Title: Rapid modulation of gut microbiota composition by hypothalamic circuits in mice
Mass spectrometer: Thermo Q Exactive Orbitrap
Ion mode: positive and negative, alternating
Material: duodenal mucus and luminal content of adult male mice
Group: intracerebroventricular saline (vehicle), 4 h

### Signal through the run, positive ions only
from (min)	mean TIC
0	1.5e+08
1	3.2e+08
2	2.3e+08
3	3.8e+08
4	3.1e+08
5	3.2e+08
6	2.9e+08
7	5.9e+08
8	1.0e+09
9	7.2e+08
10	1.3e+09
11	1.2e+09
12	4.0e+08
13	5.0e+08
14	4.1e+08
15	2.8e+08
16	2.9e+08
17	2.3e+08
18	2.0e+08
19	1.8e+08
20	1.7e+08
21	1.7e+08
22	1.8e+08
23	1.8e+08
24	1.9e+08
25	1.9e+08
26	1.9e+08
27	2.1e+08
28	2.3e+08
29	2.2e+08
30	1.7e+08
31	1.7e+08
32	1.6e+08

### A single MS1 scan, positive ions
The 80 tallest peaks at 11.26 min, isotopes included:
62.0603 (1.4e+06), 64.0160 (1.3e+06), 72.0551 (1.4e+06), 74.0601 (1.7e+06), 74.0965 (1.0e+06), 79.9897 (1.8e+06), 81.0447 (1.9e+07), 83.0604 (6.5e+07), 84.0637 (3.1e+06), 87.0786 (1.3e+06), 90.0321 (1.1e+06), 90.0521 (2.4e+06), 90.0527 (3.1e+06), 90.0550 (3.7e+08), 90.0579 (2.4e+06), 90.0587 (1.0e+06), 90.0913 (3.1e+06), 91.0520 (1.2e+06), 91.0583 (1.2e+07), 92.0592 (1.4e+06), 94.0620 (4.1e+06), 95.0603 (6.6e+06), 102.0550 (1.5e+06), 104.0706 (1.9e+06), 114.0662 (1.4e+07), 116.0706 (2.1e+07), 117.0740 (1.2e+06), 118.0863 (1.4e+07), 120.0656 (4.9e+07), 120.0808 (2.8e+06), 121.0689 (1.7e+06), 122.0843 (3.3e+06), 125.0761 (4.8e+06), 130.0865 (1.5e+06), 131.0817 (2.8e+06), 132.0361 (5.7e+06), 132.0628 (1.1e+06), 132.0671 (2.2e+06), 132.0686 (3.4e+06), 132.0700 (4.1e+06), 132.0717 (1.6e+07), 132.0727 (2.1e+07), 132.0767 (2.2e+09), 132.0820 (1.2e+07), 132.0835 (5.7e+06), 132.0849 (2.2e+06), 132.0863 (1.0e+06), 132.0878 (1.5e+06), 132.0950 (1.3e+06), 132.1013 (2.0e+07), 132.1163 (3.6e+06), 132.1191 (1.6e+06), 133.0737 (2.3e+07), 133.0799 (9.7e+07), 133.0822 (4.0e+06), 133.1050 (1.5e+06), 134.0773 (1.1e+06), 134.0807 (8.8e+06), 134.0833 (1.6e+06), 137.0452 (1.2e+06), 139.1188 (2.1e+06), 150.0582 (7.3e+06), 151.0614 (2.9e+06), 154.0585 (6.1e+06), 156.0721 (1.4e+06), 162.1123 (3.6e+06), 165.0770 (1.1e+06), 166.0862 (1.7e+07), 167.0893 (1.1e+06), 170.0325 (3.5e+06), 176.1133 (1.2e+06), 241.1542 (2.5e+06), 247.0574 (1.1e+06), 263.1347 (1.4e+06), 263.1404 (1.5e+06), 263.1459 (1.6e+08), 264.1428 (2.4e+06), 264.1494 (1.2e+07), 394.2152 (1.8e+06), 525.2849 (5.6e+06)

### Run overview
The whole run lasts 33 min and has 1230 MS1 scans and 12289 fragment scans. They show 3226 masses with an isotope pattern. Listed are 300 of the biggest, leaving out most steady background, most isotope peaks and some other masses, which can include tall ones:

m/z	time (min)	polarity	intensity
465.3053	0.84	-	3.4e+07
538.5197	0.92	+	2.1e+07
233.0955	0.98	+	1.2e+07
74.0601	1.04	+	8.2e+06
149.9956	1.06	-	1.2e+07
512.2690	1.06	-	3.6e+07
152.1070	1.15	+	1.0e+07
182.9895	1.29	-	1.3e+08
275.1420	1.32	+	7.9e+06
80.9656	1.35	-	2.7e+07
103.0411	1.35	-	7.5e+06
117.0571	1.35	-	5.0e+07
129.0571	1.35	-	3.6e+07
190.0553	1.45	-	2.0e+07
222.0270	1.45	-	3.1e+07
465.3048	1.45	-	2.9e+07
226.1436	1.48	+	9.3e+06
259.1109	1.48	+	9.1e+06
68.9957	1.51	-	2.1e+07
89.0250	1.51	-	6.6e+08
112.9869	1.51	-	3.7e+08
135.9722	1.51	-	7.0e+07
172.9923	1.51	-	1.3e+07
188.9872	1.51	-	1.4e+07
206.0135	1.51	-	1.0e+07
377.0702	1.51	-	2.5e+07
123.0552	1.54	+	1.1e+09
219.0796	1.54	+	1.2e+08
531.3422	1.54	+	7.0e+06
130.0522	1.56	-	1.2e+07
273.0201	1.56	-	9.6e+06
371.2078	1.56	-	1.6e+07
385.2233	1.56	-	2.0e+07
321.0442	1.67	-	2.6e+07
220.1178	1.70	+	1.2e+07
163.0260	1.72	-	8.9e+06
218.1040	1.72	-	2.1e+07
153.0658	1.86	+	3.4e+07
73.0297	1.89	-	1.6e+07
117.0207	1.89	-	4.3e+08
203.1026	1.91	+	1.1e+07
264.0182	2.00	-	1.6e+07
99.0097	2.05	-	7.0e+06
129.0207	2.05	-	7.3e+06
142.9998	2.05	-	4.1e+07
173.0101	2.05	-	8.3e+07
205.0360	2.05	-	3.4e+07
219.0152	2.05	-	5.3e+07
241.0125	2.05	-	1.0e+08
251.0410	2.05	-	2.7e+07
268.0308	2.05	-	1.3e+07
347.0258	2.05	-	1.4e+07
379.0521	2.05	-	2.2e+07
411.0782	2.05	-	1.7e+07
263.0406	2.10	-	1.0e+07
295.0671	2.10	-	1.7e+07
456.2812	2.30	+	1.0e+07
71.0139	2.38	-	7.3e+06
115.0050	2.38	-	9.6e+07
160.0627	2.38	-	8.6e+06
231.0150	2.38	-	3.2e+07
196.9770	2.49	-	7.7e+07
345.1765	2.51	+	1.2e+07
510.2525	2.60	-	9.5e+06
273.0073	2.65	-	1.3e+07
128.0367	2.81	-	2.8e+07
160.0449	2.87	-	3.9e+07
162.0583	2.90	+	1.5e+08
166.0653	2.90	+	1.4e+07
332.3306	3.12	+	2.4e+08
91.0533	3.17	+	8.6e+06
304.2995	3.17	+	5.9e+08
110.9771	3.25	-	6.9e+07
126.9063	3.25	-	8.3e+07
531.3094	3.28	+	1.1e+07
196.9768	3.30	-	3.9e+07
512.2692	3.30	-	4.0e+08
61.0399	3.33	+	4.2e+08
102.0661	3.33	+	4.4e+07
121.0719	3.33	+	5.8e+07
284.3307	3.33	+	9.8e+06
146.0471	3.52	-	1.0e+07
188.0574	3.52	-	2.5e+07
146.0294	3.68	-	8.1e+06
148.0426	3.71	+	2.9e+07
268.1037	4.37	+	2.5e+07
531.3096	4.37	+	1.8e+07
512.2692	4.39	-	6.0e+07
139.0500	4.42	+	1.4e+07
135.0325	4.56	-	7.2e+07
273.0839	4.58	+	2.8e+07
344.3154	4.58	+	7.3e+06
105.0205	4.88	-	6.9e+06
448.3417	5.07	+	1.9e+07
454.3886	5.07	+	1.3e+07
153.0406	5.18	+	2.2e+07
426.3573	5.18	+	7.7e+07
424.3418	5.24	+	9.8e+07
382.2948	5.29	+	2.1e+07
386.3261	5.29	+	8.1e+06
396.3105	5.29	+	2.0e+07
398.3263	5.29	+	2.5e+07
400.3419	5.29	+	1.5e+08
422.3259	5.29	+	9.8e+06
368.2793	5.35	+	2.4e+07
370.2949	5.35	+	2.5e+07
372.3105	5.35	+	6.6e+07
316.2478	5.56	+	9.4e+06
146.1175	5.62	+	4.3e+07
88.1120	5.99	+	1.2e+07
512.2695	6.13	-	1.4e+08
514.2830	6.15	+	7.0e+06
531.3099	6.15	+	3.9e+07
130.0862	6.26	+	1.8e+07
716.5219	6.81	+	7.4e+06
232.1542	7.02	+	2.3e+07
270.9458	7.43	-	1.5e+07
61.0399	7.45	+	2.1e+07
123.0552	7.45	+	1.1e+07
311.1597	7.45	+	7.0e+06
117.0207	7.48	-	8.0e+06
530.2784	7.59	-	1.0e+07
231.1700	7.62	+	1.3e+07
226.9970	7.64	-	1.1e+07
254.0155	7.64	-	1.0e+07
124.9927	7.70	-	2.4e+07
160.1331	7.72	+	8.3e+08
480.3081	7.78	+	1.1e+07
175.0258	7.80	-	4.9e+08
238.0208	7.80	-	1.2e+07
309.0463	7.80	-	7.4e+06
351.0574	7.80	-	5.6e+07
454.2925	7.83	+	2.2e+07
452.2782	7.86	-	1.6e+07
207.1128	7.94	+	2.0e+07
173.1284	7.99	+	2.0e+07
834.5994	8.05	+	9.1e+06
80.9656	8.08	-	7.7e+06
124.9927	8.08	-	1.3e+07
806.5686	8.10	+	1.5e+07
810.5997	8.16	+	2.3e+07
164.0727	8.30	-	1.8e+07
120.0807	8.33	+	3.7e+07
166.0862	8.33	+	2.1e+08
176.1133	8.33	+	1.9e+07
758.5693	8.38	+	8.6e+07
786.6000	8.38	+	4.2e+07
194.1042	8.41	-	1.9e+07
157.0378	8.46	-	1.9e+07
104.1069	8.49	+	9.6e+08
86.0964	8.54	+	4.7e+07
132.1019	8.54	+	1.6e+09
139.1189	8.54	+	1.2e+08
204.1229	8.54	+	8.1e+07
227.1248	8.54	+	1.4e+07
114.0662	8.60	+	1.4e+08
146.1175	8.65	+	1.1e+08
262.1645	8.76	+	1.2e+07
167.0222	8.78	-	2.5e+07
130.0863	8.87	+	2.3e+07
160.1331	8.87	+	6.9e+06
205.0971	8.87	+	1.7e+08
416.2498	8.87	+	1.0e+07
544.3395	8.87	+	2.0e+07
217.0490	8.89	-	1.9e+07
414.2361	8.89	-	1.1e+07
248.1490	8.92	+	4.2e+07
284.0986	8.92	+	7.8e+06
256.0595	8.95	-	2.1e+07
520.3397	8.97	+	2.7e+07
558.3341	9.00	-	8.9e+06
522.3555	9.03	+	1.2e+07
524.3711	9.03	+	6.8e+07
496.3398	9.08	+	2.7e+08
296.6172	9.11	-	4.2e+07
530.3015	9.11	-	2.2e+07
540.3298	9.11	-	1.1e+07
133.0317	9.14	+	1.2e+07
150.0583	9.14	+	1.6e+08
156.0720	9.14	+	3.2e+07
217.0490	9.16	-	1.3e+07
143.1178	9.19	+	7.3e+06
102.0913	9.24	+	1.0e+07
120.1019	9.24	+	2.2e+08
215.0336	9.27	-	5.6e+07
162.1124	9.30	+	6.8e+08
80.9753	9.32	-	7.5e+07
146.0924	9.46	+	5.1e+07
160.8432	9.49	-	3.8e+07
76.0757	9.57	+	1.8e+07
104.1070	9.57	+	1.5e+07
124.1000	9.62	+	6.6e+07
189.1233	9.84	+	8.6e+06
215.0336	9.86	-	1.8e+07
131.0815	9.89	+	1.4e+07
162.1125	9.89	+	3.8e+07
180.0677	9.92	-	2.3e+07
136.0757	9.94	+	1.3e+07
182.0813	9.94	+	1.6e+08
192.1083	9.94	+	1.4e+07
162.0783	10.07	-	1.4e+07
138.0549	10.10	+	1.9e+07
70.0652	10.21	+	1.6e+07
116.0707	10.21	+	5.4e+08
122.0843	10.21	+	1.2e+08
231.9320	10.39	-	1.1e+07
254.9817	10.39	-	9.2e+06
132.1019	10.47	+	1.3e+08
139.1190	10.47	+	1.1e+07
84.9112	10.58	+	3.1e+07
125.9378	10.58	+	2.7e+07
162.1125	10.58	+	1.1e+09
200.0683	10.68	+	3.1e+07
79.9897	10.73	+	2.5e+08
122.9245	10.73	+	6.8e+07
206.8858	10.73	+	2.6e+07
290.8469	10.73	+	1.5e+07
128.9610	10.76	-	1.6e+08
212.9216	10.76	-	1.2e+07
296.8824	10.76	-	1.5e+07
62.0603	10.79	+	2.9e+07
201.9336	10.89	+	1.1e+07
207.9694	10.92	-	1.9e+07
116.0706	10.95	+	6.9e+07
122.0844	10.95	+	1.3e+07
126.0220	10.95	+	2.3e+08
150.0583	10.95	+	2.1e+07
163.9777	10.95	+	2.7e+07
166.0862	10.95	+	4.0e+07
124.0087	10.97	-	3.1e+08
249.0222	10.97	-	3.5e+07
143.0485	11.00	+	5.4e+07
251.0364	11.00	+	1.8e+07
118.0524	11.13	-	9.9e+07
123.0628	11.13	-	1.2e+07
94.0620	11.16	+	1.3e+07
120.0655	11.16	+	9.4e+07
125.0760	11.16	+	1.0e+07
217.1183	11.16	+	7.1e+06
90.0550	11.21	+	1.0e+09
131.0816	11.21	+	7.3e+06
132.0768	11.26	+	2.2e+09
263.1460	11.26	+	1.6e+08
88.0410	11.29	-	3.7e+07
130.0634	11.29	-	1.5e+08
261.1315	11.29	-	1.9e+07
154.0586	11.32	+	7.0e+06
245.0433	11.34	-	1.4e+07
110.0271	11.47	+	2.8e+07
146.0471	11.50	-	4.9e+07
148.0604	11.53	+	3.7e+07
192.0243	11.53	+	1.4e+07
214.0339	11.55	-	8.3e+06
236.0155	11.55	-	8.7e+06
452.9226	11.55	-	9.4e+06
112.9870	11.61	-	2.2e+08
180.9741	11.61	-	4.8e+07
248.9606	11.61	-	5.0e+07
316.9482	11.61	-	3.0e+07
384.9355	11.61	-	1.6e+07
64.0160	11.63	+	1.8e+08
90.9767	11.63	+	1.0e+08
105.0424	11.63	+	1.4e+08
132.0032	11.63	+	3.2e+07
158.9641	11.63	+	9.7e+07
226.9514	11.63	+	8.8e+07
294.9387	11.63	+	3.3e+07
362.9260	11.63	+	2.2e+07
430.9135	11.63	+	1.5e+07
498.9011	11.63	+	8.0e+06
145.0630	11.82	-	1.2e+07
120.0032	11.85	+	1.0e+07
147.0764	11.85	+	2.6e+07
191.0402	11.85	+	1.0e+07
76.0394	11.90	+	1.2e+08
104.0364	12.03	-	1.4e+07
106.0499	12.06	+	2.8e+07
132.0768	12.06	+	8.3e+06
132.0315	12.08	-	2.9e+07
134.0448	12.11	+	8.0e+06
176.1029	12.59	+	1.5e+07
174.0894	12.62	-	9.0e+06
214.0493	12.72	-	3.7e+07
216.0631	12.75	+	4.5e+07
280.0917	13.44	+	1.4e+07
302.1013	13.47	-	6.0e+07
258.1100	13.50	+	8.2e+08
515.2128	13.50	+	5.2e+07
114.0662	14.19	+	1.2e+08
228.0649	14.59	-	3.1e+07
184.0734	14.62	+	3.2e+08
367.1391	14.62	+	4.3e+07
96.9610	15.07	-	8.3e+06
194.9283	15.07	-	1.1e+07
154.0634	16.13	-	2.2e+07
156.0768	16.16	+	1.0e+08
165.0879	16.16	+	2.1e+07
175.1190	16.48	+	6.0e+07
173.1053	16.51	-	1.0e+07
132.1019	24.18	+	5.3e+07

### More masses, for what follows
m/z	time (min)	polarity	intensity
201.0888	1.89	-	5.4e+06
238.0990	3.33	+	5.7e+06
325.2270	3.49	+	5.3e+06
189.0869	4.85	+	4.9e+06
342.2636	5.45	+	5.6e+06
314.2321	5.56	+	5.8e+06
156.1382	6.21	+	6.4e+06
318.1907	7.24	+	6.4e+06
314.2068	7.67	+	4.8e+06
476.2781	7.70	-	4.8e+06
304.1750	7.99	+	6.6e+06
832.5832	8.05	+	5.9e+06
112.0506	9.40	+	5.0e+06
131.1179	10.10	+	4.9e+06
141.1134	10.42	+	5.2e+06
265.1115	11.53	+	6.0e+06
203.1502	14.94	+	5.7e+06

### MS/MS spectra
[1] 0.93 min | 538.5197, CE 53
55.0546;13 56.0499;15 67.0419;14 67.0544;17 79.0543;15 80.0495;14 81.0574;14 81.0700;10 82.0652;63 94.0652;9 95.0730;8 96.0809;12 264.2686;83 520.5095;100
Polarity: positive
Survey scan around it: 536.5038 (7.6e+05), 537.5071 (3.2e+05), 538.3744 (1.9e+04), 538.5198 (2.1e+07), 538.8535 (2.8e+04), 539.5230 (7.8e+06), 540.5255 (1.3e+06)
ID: Lipid: Cer 18:1;O2/16:0 (C34H67NO3, [M+H]+).
Annotated peaks: 55.0546: C4H7+; 56.0499: C3H6N+; 67.0544: C5H7+; 79.0543: C6H7+; 80.0495: C5H6N+; 81.0700: C6H9+; 82.0652: C5H8N+; 94.0652: C6H8N+; 96.0809: C6H10N+; 264.2686: C18H34N+; 520.5095: C34H66NO2+ (loss of H2O)

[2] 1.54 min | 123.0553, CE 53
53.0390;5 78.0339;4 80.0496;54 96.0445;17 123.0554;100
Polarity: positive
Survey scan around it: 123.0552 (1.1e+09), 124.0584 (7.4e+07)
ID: Nicotinamide, C6H6N2O, [M+H]+, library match (level 2). SMILES NC(=O)c1cccnc1. Belongs to Organoheterocyclic compounds > Pyridines and derivatives.
Annotated peaks: 53.0390: C4H5+ (loss of C2H2N2O); 78.0339: C5H4N+ (loss of CH3NO); 80.0496: C5H6N+ (loss of HNCO); 96.0445: C5H6NO+ (loss of HCN); 123.0554: C6H7N2O+ precursor

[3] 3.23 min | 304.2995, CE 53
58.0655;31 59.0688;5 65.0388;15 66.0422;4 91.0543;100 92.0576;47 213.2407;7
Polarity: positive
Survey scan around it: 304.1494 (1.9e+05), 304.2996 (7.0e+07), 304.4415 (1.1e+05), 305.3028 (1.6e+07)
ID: [M]+ of C21H38N: Benzododecinium, CCCCCCCCCCCC[N+](C)(C)Cc1ccccc1, or an isomer much like it. Likely class: Benzene and substituted derivatives.
Annotated peaks: 58.0655: C3H8N+; 65.0388: C5H5+; 91.0543: C7H7+

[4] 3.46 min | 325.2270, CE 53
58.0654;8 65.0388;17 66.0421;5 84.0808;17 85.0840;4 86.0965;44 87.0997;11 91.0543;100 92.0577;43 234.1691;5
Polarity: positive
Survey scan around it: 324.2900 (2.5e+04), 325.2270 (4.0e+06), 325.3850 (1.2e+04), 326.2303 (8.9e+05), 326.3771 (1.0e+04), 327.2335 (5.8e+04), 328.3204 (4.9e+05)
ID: C21H29N2O, seen as [M]+; assigned to Denatonium, CC[N+](CC)(CC(=O)Nc1c(C)cccc1C)Cc1ccccc1. Likely class: Carboxylic acids and derivatives.
Candidates for C21H29N2O [M]+, with the chance of each: 92% Denatonium, CC[N+](CC)(CC(=O)Nc1c(C)cccc1C)Cc1ccccc1; 8% other
Annotated peaks: 58.0654: C3H8N+; 65.0388: C5H5+; 84.0808: C5H10N+; 86.0965: C5H12N+; 91.0543: C7H7+ benzyl/tropylium

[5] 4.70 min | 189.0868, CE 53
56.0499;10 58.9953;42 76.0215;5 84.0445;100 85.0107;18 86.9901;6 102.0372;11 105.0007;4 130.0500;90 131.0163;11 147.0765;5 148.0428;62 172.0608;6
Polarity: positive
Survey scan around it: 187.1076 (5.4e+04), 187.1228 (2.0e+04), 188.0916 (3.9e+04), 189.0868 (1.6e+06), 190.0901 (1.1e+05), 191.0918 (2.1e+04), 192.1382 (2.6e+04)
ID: [M+H]+ of C7H12N2O4; a weak lead is Aceglutamide, CC(=O)NC(CCC(N)=O)C(=O)O or something close to it. Likely class: Carboxylic acids and derivatives.
Candidates for C7H12N2O4 [M+H]+, with the chance of each: 49% Aceglutamide, CC(=O)NC(CCC(N)=O)C(=O)O; 51% other
Annotated peaks: 56.0499: C3H6N+ (loss of C4H7NO4); 84.0445: C4H6NO+ (loss of C3H7NO3); 130.0500: C5H8NO3+ (loss of C2H5NO); 147.0765: C5H11N2O3+ (loss of C2H2O); 172.0608: C7H10NO4+ (loss of NH3)

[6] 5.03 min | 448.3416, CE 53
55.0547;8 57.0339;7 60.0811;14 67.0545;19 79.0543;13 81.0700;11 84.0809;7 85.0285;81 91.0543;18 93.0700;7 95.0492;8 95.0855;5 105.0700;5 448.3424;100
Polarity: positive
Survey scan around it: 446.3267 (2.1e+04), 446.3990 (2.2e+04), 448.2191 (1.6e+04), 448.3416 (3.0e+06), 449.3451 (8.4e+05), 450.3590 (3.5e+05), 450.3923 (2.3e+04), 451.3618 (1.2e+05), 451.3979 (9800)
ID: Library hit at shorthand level: CAR 20:4 | C27H45NO4 | [M+H]+. Compound class: acylcarnitine.
Annotated peaks: 55.0547: C4H7+; 57.0339: C3H5O+; 60.0811: C3H10N+; 67.0545: C5H7+; 79.0543: C6H7+; 81.0700: C6H9+; 84.0809: C5H10N+; 85.0285: C4H5O2+; 91.0543: C7H7+; 93.0700: C7H9+; 95.0855: C7H11+; 105.0700: C8H9+; 448.3424: C27H46NO4+ precursor

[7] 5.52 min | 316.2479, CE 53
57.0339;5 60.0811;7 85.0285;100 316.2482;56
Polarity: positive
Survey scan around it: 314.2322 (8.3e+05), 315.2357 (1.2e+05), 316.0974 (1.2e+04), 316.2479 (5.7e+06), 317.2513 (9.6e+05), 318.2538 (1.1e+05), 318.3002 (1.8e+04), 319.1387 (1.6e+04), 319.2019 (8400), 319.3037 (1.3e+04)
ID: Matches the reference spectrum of CAR 10:0: C17H33NO4, ion [M+H]+. The spectrum gives chain length, not branching or attachment site.
Annotated peaks: 57.0339: C3H5O+; 60.0811: C3H10N+; 85.0285: C4H5O2+; 316.2482: C17H34NO4+ precursor

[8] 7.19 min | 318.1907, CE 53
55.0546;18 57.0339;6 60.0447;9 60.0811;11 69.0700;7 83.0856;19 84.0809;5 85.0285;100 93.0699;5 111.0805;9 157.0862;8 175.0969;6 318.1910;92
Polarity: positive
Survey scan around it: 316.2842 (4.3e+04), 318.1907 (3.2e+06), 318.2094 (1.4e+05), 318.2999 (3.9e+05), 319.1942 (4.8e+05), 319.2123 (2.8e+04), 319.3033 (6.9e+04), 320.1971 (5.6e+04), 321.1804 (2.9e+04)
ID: Fragments are those of a acylcarnitine. Mass fits CAR 8:1;O2, C15H27NO6, as [M+H]+.
Annotated peaks: 55.0546: C4H7+; 57.0339: C3H5O+; 60.0447: C2H6NO+; 60.0811: C3H10N+; 69.0700: C5H9+; 83.0856: C6H11+; 84.0809: C5H10N+; 85.0285: C4H5O2+; 93.0699: C7H9+; 111.0805: C7H11O+; 157.0862: C8H13O3+ (loss of C7H15NO3); 175.0969: C8H15O4+ (loss of C7H13NO2); 318.1910: C15H28NO6+ precursor

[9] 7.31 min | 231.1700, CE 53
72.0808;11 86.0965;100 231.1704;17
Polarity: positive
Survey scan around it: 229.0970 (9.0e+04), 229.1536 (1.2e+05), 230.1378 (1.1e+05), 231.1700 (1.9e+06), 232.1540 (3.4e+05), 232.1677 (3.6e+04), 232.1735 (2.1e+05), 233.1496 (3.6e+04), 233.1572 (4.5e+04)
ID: [M+H]+ of C11H22N2O3; a weak lead is H-Ile-Val-OH, CCC(C)C(N)C(=O)NC(C(=O)O)C(C)C or something close to it. Likely class: Carboxylic acids and derivatives.
Annotated peaks: 72.0808: C4H10N+ (loss of C7H13NO3); 86.0965: C5H12N+ (loss of C6H11NO3); 231.1704: C11H23N2O3+ precursor

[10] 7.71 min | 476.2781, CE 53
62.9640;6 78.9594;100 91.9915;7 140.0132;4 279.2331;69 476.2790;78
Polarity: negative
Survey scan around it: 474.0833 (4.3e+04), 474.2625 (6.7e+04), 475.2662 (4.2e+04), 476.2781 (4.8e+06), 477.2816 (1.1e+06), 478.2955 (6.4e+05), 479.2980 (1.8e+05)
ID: Lipid: LPE 18:2 (C23H44NO7P, [M-H]-).
Annotated peaks: 78.9594: O3P-; 279.2331: C18H31O2- (loss of C5H12NO5P); 476.2790: C23H43NO7P- precursor

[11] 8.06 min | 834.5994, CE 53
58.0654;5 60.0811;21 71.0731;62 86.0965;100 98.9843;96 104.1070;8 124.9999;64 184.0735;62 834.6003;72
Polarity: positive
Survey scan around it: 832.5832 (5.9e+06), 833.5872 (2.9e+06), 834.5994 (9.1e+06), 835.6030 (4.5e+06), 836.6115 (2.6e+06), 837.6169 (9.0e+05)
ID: Lipid: PC 40:6 (C48H84NO8P, [M+H]+).
Annotated peaks: 58.0654: C3H8N+; 60.0811: C3H10N+; 86.0965: C5H12N+; 98.9843: H4O4P+; 104.1070: C5H14NO+; 124.9999: C2H6O4P+; 184.0735: C5H15NO4P+; 834.6003: C48H85NO8P+ precursor

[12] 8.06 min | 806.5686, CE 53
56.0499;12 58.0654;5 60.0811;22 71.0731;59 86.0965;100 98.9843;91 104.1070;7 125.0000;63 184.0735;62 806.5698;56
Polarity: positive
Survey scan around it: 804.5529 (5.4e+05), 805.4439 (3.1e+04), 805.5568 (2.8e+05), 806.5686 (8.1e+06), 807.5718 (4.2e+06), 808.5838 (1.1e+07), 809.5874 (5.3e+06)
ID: Lipid: PC 38:6 (C46H80NO8P, [M+H]+).
Annotated peaks: 56.0499: C3H6N+; 58.0654: C3H8N+; 60.0811: C3H10N+; 86.0965: C5H12N+; 98.9843: H4O4P+; 104.1070: C5H14NO+; 125.0000: C2H6O4P+; 184.0735: C5H15NO4P+; 806.5698: C46H81NO8P+ precursor

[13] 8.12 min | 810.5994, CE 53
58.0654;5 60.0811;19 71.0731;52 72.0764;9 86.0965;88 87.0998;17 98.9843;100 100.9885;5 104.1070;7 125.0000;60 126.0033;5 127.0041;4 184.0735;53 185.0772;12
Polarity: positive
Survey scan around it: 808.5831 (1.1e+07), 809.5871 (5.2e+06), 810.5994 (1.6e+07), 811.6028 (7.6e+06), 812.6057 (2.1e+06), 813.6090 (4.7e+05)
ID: Level 3: PC 38:4 | C46H84NO8P | [M+H]+.
Annotated peaks: 58.0654: C3H8N+; 60.0811: C3H10N+; 86.0965: C5H12N+; 98.9843: H4O4P+; 104.1070: C5H14NO+; 125.0000: C2H6O4P+; 184.0735: C5H15NO4P+

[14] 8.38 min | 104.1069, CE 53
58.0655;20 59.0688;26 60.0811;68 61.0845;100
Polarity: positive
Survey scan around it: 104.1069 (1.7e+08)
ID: C5H14NO, seen as [M]+; assigned to Choline, C[N+](C)(C)CCO. Much of the strong signal is not assigned to this ion.

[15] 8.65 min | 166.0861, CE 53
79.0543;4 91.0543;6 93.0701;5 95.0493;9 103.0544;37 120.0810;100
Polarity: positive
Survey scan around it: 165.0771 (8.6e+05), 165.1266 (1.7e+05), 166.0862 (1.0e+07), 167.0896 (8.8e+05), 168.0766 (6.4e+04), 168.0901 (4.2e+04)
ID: Phenylalanine, C9H11NO2, [M+H]+, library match (level 2). SMILES c1ccccc1CC(N)C(=O)O.
Annotated peaks: 79.0543: C6H7+ (piece *c1ccccc1); 91.0543: C7H7+ benzyl/tropylium; 93.0701: C7H9+ (piece *Cc1ccccc1); 95.0493: C6H7O+ (loss of C3H5NO); 103.0544: C8H7+ (loss of CH5NO2); 120.0810: C8H10N+ phenylalanine immonium

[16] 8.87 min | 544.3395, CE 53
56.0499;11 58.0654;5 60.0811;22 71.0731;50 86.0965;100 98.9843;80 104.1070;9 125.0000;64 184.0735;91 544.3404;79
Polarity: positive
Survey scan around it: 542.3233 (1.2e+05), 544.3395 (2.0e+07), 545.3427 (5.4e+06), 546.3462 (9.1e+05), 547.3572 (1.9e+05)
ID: LPC 20:4, C28H50NO7P, [M+H]+; lysophosphatidylcholine by its class-specific fragments.
Annotated peaks: 56.0499: C3H6N+; 58.0654: C3H8N+; 60.0811: C3H10N+; 86.0965: C5H12N+; 98.9843: H4O4P+; 104.1070: C5H14NO+; 125.0000: C2H6O4P+; 184.0735: C5H15NO4P+; 544.3404: C28H51NO7P+ precursor

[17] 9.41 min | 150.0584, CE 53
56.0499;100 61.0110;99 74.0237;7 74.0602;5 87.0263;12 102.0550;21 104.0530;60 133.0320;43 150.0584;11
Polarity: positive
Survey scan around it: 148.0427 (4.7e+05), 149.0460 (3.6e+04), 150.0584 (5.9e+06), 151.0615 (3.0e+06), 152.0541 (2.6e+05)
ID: Putatively Methionine (C5H11NO2S, [M+H]+): CSCCC(N)C(=O)O.
Annotated peaks: 56.0499: C3H6N+ (loss of C2H6O2S); 61.0110: C2H5S+ (loss of C3H7NO2); 74.0237: C2H4NO2+ (loss of C3H8S); 74.0602: C3H8NO+ (loss of C2H4OS); 87.0263: C4H7S+ (loss of CH5NO2); 102.0550: C4H8NO2+ (loss of CH4S); 104.0530: C4H10NS+ (loss of CH2O2); 133.0320: C5H9O2S+ (loss of NH3); 150.0584: C5H12NO2S+ precursor

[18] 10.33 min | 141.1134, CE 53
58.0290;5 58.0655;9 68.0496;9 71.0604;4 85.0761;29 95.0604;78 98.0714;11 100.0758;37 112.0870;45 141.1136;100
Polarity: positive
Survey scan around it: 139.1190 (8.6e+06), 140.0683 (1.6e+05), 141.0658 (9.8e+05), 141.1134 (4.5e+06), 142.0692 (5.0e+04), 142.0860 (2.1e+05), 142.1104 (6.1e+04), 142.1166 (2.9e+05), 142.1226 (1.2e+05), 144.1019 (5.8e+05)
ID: [M+H]+ of C6H12N4, probably Methenamine, C1N2CN3CN1CN(C2)C3. Likely class: Diazinanes.
Candidates for C6H12N4 [M+H]+, with the chance of each: 83% Methenamine, C1N2CN3CN1CN(C2)C3; 17% other
Annotated peaks: 58.0655: C3H8N+ (loss of C3H5N3); 68.0496: C4H6N+ (loss of C2H7N3); 71.0604: C3H7N2+ (loss of C3H6N2); 85.0761: C4H9N2+ (loss of C2H4N2); 95.0604: C5H7N2+ (loss of CH6N2); 98.0714: C4H8N3+ (loss of C2H5N); 112.0870: C5H10N3+ (loss of CH3N); 141.1136: C6H13N4+ precursor

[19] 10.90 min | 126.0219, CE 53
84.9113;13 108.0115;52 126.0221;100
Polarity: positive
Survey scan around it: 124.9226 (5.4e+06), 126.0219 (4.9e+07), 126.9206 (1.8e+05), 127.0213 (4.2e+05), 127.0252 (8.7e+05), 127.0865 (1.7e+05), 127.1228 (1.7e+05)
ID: [M+H]+ of C2H7NO3S, probably Taurine, NCCS(=O)(=O)O.
Candidates for C2H7NO3S [M+H]+, with the chance of each: 83% Taurine, NCCS(=O)(=O)O; 17% other
Annotated peaks: 108.0115: C2H6NO2S+ (loss of H2O); 126.0221: C2H8NO3S+ precursor

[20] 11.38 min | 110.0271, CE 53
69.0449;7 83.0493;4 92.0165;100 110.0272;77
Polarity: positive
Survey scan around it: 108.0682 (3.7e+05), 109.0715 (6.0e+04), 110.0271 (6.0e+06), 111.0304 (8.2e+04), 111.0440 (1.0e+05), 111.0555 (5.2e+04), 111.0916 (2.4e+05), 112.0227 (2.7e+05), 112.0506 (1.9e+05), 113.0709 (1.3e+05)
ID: [M+H]+ of C2H7NO2S, probably Hypotaurine, NCCS(=O)O.
Candidates for C2H7NO2S [M+H]+, with the chance of each: 73% Hypotaurine, NCCS(=O)O; 5% CN(C)[SH](=O)=O; 22% other
Annotated peaks: 92.0165: C2H6NOS+ (loss of H2O); 110.0272: C2H8NO2S+ precursor

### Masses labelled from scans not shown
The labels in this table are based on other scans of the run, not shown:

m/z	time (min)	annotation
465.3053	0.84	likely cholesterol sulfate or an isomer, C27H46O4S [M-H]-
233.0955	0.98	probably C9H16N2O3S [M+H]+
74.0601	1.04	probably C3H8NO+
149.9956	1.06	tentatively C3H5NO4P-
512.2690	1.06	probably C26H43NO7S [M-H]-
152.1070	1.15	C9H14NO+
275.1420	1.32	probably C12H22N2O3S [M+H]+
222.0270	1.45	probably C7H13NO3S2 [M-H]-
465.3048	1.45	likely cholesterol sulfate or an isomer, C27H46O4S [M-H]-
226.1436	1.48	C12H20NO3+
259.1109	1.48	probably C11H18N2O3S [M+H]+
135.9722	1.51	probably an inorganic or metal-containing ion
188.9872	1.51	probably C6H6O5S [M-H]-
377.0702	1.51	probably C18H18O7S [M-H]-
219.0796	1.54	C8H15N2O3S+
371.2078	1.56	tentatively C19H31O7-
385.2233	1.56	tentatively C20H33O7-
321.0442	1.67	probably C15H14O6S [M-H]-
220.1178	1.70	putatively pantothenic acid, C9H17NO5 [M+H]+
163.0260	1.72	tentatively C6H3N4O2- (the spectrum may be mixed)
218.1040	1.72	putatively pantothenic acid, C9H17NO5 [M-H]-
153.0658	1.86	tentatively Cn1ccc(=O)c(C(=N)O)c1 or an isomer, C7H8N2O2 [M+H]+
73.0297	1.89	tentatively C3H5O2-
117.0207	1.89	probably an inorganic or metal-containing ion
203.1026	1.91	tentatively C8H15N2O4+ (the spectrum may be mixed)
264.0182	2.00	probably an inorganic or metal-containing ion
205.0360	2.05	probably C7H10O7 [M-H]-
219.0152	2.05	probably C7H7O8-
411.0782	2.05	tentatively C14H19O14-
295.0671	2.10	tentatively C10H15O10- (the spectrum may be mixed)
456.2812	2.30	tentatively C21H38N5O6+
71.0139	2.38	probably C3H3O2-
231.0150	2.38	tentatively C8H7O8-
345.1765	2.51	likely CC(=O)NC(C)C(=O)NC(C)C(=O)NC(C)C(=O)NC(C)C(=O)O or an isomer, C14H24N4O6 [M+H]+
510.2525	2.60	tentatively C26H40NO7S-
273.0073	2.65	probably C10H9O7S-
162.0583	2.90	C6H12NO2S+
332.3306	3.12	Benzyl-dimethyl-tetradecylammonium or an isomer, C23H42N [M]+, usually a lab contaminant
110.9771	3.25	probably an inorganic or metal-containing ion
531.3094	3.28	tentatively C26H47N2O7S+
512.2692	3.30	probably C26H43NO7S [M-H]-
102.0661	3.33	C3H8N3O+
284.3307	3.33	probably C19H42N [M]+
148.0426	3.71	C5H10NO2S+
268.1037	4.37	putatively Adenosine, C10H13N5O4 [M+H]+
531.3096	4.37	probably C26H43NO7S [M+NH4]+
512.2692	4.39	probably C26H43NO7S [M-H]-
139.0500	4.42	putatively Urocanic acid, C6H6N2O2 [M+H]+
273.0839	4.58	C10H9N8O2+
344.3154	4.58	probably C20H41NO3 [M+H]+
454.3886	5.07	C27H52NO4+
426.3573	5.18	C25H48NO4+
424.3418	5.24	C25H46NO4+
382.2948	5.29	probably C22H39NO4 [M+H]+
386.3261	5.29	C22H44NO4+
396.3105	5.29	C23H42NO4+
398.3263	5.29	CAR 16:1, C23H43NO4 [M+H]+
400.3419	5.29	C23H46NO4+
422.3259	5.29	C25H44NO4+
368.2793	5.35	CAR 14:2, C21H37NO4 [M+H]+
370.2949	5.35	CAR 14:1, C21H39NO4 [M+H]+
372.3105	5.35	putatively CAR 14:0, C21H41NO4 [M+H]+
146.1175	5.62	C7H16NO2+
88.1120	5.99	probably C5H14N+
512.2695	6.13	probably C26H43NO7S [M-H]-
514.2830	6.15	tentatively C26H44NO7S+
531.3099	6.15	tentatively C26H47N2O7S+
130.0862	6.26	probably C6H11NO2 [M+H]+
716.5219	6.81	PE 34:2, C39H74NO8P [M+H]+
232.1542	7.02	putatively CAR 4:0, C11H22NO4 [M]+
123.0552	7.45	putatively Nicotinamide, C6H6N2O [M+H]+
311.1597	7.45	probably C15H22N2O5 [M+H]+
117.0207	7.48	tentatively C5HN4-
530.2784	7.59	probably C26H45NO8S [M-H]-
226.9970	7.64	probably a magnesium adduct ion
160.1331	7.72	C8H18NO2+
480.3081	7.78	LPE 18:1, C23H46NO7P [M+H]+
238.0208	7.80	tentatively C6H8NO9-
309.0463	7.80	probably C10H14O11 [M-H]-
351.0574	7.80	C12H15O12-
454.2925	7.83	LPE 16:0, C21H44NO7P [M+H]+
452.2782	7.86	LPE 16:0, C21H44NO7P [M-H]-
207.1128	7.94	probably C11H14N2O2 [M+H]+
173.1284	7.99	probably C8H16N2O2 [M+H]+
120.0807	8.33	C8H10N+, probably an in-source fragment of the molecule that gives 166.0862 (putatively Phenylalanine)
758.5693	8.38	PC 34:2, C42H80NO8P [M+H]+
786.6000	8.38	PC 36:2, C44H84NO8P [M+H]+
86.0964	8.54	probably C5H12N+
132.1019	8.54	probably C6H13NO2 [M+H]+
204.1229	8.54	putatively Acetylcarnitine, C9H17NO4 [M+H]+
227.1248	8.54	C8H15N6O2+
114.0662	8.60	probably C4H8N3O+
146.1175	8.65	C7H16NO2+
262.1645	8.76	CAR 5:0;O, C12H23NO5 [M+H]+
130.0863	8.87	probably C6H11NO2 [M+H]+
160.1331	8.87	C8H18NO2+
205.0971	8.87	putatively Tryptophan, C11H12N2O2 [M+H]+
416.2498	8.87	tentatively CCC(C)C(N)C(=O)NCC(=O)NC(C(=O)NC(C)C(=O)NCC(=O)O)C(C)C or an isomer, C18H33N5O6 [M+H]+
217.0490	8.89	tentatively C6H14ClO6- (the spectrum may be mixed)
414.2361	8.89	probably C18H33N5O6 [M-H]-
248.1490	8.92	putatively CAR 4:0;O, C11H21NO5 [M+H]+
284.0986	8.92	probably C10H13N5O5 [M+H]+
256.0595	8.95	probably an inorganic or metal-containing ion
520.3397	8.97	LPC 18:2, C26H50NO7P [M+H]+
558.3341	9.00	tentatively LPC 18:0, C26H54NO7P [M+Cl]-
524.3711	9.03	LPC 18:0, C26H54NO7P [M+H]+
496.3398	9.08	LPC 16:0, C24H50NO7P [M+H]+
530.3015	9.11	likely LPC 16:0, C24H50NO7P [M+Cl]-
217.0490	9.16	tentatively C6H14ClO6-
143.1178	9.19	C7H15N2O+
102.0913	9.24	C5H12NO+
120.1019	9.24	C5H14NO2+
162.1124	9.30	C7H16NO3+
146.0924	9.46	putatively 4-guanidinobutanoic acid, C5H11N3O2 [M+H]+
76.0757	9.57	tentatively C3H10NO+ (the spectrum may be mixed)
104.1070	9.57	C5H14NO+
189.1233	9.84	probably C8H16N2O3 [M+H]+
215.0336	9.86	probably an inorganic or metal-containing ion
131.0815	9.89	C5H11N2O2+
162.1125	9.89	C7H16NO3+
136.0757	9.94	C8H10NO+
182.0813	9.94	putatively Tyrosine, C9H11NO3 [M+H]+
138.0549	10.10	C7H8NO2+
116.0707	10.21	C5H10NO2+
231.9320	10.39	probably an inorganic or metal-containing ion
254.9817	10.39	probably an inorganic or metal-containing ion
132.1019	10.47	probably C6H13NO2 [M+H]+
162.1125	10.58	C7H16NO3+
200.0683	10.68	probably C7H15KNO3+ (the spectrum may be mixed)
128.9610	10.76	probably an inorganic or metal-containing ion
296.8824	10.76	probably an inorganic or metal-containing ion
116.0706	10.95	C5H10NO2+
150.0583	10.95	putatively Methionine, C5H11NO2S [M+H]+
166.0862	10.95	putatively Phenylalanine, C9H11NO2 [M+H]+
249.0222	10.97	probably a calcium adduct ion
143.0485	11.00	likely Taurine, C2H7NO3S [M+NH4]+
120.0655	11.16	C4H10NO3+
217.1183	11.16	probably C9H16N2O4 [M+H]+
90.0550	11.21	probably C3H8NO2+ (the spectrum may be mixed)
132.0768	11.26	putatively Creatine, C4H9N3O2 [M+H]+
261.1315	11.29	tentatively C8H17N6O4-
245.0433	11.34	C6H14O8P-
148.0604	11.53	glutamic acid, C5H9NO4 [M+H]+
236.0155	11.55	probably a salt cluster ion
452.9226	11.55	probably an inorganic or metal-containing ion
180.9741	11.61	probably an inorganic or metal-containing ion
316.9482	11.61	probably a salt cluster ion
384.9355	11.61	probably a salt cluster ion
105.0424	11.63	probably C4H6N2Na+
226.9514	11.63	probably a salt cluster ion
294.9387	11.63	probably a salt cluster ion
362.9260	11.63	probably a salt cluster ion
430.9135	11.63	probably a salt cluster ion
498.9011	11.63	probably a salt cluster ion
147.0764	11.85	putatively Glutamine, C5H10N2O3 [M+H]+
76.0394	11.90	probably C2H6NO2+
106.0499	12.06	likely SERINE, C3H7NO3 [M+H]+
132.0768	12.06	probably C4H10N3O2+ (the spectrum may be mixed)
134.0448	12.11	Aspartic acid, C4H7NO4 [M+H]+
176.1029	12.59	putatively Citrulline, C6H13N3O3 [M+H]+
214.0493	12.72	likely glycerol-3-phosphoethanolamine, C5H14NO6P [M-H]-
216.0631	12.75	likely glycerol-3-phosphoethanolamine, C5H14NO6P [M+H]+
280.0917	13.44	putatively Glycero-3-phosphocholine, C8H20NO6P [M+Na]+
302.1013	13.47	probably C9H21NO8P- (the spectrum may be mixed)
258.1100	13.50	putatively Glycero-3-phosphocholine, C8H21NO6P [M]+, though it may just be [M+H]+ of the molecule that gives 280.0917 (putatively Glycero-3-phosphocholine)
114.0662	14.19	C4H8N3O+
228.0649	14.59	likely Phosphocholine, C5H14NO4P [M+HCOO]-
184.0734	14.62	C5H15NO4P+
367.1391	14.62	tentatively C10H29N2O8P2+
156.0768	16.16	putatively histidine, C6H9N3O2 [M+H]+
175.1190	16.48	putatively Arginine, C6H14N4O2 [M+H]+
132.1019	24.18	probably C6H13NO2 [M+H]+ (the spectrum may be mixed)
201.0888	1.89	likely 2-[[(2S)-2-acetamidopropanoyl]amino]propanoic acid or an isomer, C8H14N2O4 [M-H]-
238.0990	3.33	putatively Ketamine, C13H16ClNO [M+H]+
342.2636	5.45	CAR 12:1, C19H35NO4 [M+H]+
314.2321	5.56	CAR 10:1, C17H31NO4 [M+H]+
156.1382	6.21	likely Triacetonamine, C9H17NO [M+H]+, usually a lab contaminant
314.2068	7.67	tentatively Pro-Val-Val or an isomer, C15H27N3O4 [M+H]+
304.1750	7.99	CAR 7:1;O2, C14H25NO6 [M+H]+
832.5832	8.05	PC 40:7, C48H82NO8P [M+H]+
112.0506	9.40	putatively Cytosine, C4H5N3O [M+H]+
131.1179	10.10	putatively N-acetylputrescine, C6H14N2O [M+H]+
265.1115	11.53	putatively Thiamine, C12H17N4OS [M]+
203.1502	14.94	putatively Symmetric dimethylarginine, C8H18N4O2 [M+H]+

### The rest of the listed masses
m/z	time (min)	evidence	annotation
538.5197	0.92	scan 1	Cer 18:1;O2/16:0, C34H67NO3 [M+H]+
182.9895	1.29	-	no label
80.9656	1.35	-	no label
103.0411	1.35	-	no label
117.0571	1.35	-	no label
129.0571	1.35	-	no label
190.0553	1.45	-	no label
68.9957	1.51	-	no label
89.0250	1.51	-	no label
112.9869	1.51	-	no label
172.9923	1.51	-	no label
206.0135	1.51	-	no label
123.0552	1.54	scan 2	putatively Nicotinamide, C6H6N2O [M+H]+
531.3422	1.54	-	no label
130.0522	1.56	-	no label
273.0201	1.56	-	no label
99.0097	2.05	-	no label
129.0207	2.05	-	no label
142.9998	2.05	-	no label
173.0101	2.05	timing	probably [M-H]- of the molecule that gives 219.0152 (C6H6O6)
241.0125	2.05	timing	probably [M+Cl]- of the molecule that gives 205.0360 (C7H10O7)
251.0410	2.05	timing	probably [M+HCOO]- of the molecule that gives 205.0360 (C7H10O7)
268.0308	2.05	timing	probably [M+NO3]- of the molecule that gives 205.0360 (C7H10O7)
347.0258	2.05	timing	probably [2M-H]- of the molecule that gives 219.0152 (C6H6O6)
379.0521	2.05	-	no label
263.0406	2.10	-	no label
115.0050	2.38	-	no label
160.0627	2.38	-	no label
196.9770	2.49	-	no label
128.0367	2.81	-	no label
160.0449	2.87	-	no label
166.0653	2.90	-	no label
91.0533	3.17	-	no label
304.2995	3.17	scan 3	Benzododecinium or an isomer, C21H38N [M]+, usually a lab contaminant
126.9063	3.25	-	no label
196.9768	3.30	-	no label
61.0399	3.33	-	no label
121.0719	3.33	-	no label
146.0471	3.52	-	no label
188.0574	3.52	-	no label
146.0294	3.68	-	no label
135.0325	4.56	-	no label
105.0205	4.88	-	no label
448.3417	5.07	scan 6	putatively CAR 20:4, C27H45NO4 [M+H]+
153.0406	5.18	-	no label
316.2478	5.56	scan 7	putatively CAR 10:0, C17H33NO4 [M+H]+
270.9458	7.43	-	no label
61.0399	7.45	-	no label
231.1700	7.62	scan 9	tentatively H-Ile-Val-OH or an isomer, C11H22N2O3 [M+H]+
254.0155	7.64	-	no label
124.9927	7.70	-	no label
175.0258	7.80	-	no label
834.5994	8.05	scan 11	PC 40:6, C48H84NO8P [M+H]+
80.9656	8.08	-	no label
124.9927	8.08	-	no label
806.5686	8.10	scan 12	PC 38:6, C46H80NO8P [M+H]+
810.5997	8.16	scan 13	PC 38:4, C46H84NO8P [M+H]+
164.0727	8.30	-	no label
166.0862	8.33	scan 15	putatively Phenylalanine, C9H11NO2 [M+H]+
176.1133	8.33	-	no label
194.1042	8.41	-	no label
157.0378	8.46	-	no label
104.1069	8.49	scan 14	likely Choline, C5H14NO [M]+ (the spectrum may be mixed)
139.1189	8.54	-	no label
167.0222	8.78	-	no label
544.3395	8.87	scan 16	LPC 20:4, C28H50NO7P [M+H]+
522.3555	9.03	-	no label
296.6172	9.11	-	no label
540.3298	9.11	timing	probably [M+HCOO]- of the molecule that gives 530.3015 (likely LPC 16:0)
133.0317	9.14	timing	probably [M+H-NH3]+ of the molecule that gives 150.0583 (putatively Methionine)
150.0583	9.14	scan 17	putatively Methionine, C5H11NO2S [M+H]+
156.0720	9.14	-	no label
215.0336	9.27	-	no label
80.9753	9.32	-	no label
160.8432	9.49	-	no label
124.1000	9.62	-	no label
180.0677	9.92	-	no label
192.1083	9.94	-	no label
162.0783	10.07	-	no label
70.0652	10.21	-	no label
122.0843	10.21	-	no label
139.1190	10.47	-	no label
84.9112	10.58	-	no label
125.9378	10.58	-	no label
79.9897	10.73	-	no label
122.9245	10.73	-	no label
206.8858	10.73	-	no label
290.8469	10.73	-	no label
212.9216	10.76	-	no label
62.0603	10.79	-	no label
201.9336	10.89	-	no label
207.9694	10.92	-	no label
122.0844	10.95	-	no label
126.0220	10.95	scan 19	likely Taurine, C2H7NO3S [M+H]+
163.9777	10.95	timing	probably [M+K]+ of the molecule that gives 126.0220 (likely Taurine)
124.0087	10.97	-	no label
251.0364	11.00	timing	probably [2M+H]+ of the molecule that gives 143.0485 (likely Taurine)
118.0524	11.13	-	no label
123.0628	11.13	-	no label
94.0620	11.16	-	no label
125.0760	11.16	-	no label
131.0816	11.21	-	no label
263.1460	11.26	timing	probably [2M+H]+ of the molecule that gives 132.0768 (putatively Creatine)
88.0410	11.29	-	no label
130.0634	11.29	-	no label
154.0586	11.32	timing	probably [M+Na]+ of the molecule that gives 132.0768 (putatively Creatine)
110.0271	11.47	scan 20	likely Hypotaurine, C2H7NO2S [M+H]+
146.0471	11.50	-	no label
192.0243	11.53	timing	probably [M+2Na-H]+ of the molecule that gives 148.0604 (glutamic acid)
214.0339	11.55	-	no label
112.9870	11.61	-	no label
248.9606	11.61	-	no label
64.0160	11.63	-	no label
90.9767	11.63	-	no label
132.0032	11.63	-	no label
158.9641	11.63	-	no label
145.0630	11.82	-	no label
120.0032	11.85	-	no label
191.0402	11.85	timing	probably [M+2Na-H]+ of the molecule that gives 147.0764 (putatively Glutamine)
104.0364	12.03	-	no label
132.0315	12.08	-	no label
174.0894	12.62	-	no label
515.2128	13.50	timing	probably [2M+H]+ of the molecule that gives 280.0917 (putatively Glycero-3-phosphocholine)
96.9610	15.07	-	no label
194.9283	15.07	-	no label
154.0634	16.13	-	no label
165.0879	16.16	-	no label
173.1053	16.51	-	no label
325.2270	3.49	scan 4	Denatonium, C21H29N2O [M]+, usually a lab contaminant
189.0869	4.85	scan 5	tentatively Aceglutamide or an isomer, C7H12N2O4 [M+H]+
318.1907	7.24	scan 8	CAR 8:1;O2, C15H27NO6 [M+H]+
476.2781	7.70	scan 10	LPE 18:2, C23H44NO7P [M-H]-
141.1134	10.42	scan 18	likely Methenamine, C6H12N4 [M+H]+, usually a lab contaminant

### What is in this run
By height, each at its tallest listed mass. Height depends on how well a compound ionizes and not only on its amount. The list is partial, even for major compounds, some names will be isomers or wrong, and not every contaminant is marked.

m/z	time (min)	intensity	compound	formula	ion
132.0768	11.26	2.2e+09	putatively Creatine	C4H9N3O2	[M+H]+
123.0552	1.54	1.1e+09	putatively Nicotinamide	C6H6N2O	[M+H]+
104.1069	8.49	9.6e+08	likely Choline (the spectrum may be mixed)	C5H14NO	[M]+
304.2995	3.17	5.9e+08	Benzododecinium or an isomer, usually a lab contaminant	C21H38N	[M]+
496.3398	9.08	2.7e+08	LPC 16:0	C24H50NO7P	[M+H]+
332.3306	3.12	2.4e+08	Benzyl-dimethyl-tetradecylammonium or an isomer, usually a lab contaminant	C23H42N	[M]+
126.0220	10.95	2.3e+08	likely Taurine	C2H7NO3S	[M+H]+
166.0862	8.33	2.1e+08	putatively Phenylalanine	C9H11NO2	[M+H]+
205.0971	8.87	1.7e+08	putatively Tryptophan	C11H12N2O2	[M+H]+
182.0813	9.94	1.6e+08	putatively Tyrosine	C9H11NO3	[M+H]+
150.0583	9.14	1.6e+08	putatively Methionine	C5H11NO2S	[M+H]+
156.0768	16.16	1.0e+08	putatively histidine	C6H9N3O2	[M+H]+
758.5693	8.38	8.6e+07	PC 34:2	C42H80NO8P	[M+H]+
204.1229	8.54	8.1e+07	putatively Acetylcarnitine	C9H17NO4	[M+H]+
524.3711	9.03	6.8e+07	LPC 18:0	C26H54NO7P	[M+H]+
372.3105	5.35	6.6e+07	putatively CAR 14:0	C21H41NO4	[M+H]+
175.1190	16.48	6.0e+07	putatively Arginine	C6H14N4O2	[M+H]+
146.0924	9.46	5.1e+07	putatively 4-guanidinobutanoic acid	C5H11N3O2	[M+H]+
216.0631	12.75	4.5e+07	likely glycerol-3-phosphoethanolamine	C5H14NO6P	[M+H]+
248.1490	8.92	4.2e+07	putatively CAR 4:0;O	C11H21NO5	[M+H]+
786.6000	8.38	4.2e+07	PC 36:2	C44H84NO8P	[M+H]+
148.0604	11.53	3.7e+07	glutamic acid	C5H9NO4	[M+H]+
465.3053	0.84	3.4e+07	likely cholesterol sulfate or an isomer	C27H46O4S	[M-H]-
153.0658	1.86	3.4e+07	tentatively Cn1ccc(=O)c(C(=N)O)c1 or an isomer	C7H8N2O2	[M+H]+
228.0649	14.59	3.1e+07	likely Phosphocholine	C5H14NO4P	[M+HCOO]-
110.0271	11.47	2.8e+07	likely Hypotaurine	C2H7NO2S	[M+H]+
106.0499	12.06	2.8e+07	likely SERINE	C3H7NO3	[M+H]+
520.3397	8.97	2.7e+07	LPC 18:2	C26H50NO7P	[M+H]+
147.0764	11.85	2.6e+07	putatively Glutamine	C5H10N2O3	[M+H]+
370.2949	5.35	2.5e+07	CAR 14:1	C21H39NO4	[M+H]+
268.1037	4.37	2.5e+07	putatively Adenosine	C10H13N5O4	[M+H]+
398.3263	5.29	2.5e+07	CAR 16:1	C23H43NO4	[M+H]+
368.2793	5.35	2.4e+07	CAR 14:2	C21H37NO4	[M+H]+
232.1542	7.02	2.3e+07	putatively CAR 4:0	C11H22NO4	[M]+
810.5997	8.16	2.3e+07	PC 38:4	C46H84NO8P	[M+H]+
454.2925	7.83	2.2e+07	LPE 16:0	C21H44NO7P	[M+H]+
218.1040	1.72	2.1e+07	putatively pantothenic acid	C9H17NO5	[M-H]-
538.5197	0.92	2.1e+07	Cer 18:1;O2/16:0	C34H67NO3	[M+H]+
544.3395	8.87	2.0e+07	LPC 20:4	C28H50NO7P	[M+H]+
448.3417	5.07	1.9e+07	putatively CAR 20:4	C27H45NO4	[M+H]+
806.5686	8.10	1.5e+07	PC 38:6	C46H80NO8P	[M+H]+
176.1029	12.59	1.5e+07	putatively Citrulline	C6H13N3O3	[M+H]+
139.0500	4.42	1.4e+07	putatively Urocanic acid	C6H6N2O2	[M+H]+
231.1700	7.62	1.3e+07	tentatively H-Ile-Val-OH or an isomer	C11H22N2O3	[M+H]+
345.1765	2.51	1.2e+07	likely CC(=O)NC(C)C(=O)NC(C)C(=O)NC(C)C(=O)NC(C)C(=O)O or an isomer	C14H24N4O6	[M+H]+
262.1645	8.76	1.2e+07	CAR 5:0;O	C12H23NO5	[M+H]+
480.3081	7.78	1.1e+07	LPE 18:1	C23H46NO7P	[M+H]+
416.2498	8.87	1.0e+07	tentatively CCC(C)C(N)C(=O)NCC(=O)NC(C(=O)NC(C)C(=O)NCC(=O)O)C(C)C or an isomer	C18H33N5O6	[M+H]+
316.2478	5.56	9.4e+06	putatively CAR 10:0	C17H33NO4	[M+H]+
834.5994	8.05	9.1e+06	PC 40:6	C48H84NO8P	[M+H]+
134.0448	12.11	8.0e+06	Aspartic acid	C4H7NO4	[M+H]+
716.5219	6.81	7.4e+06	PE 34:2	C39H74NO8P	[M+H]+
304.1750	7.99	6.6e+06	CAR 7:1;O2	C14H25NO6	[M+H]+
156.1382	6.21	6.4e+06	likely Triacetonamine, usually a lab contaminant	C9H17NO	[M+H]+
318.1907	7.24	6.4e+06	CAR 8:1;O2	C15H27NO6	[M+H]+
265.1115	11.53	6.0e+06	putatively Thiamine	C12H17N4OS	[M]+
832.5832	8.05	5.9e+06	PC 40:7	C48H82NO8P	[M+H]+
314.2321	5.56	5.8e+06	CAR 10:1	C17H31NO4	[M+H]+
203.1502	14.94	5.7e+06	putatively Symmetric dimethylarginine	C8H18N4O2	[M+H]+
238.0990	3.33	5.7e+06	putatively Ketamine	C13H16ClNO	[M+H]+
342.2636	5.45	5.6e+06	CAR 12:1	C19H35NO4	[M+H]+
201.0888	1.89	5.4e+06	likely 2-[[(2S)-2-acetamidopropanoyl]amino]propanoic acid or an isomer	C8H14N2O4	[M-H]-
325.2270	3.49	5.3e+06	Denatonium, usually a lab contaminant	C21H29N2O	[M]+
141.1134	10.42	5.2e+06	likely Methenamine, usually a lab contaminant	C6H12N4	[M+H]+
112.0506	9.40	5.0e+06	putatively Cytosine	C4H5N3O	[M+H]+
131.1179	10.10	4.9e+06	putatively N-acetylputrescine	C6H14N2O	[M+H]+
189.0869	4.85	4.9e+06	tentatively Aceglutamide or an isomer	C7H12N2O4	[M+H]+
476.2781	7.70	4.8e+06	LPE 18:2	C23H44NO7P	[M-H]-
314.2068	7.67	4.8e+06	tentatively Pro-Val-Val or an isomer	C15H27N3O4	[M+H]+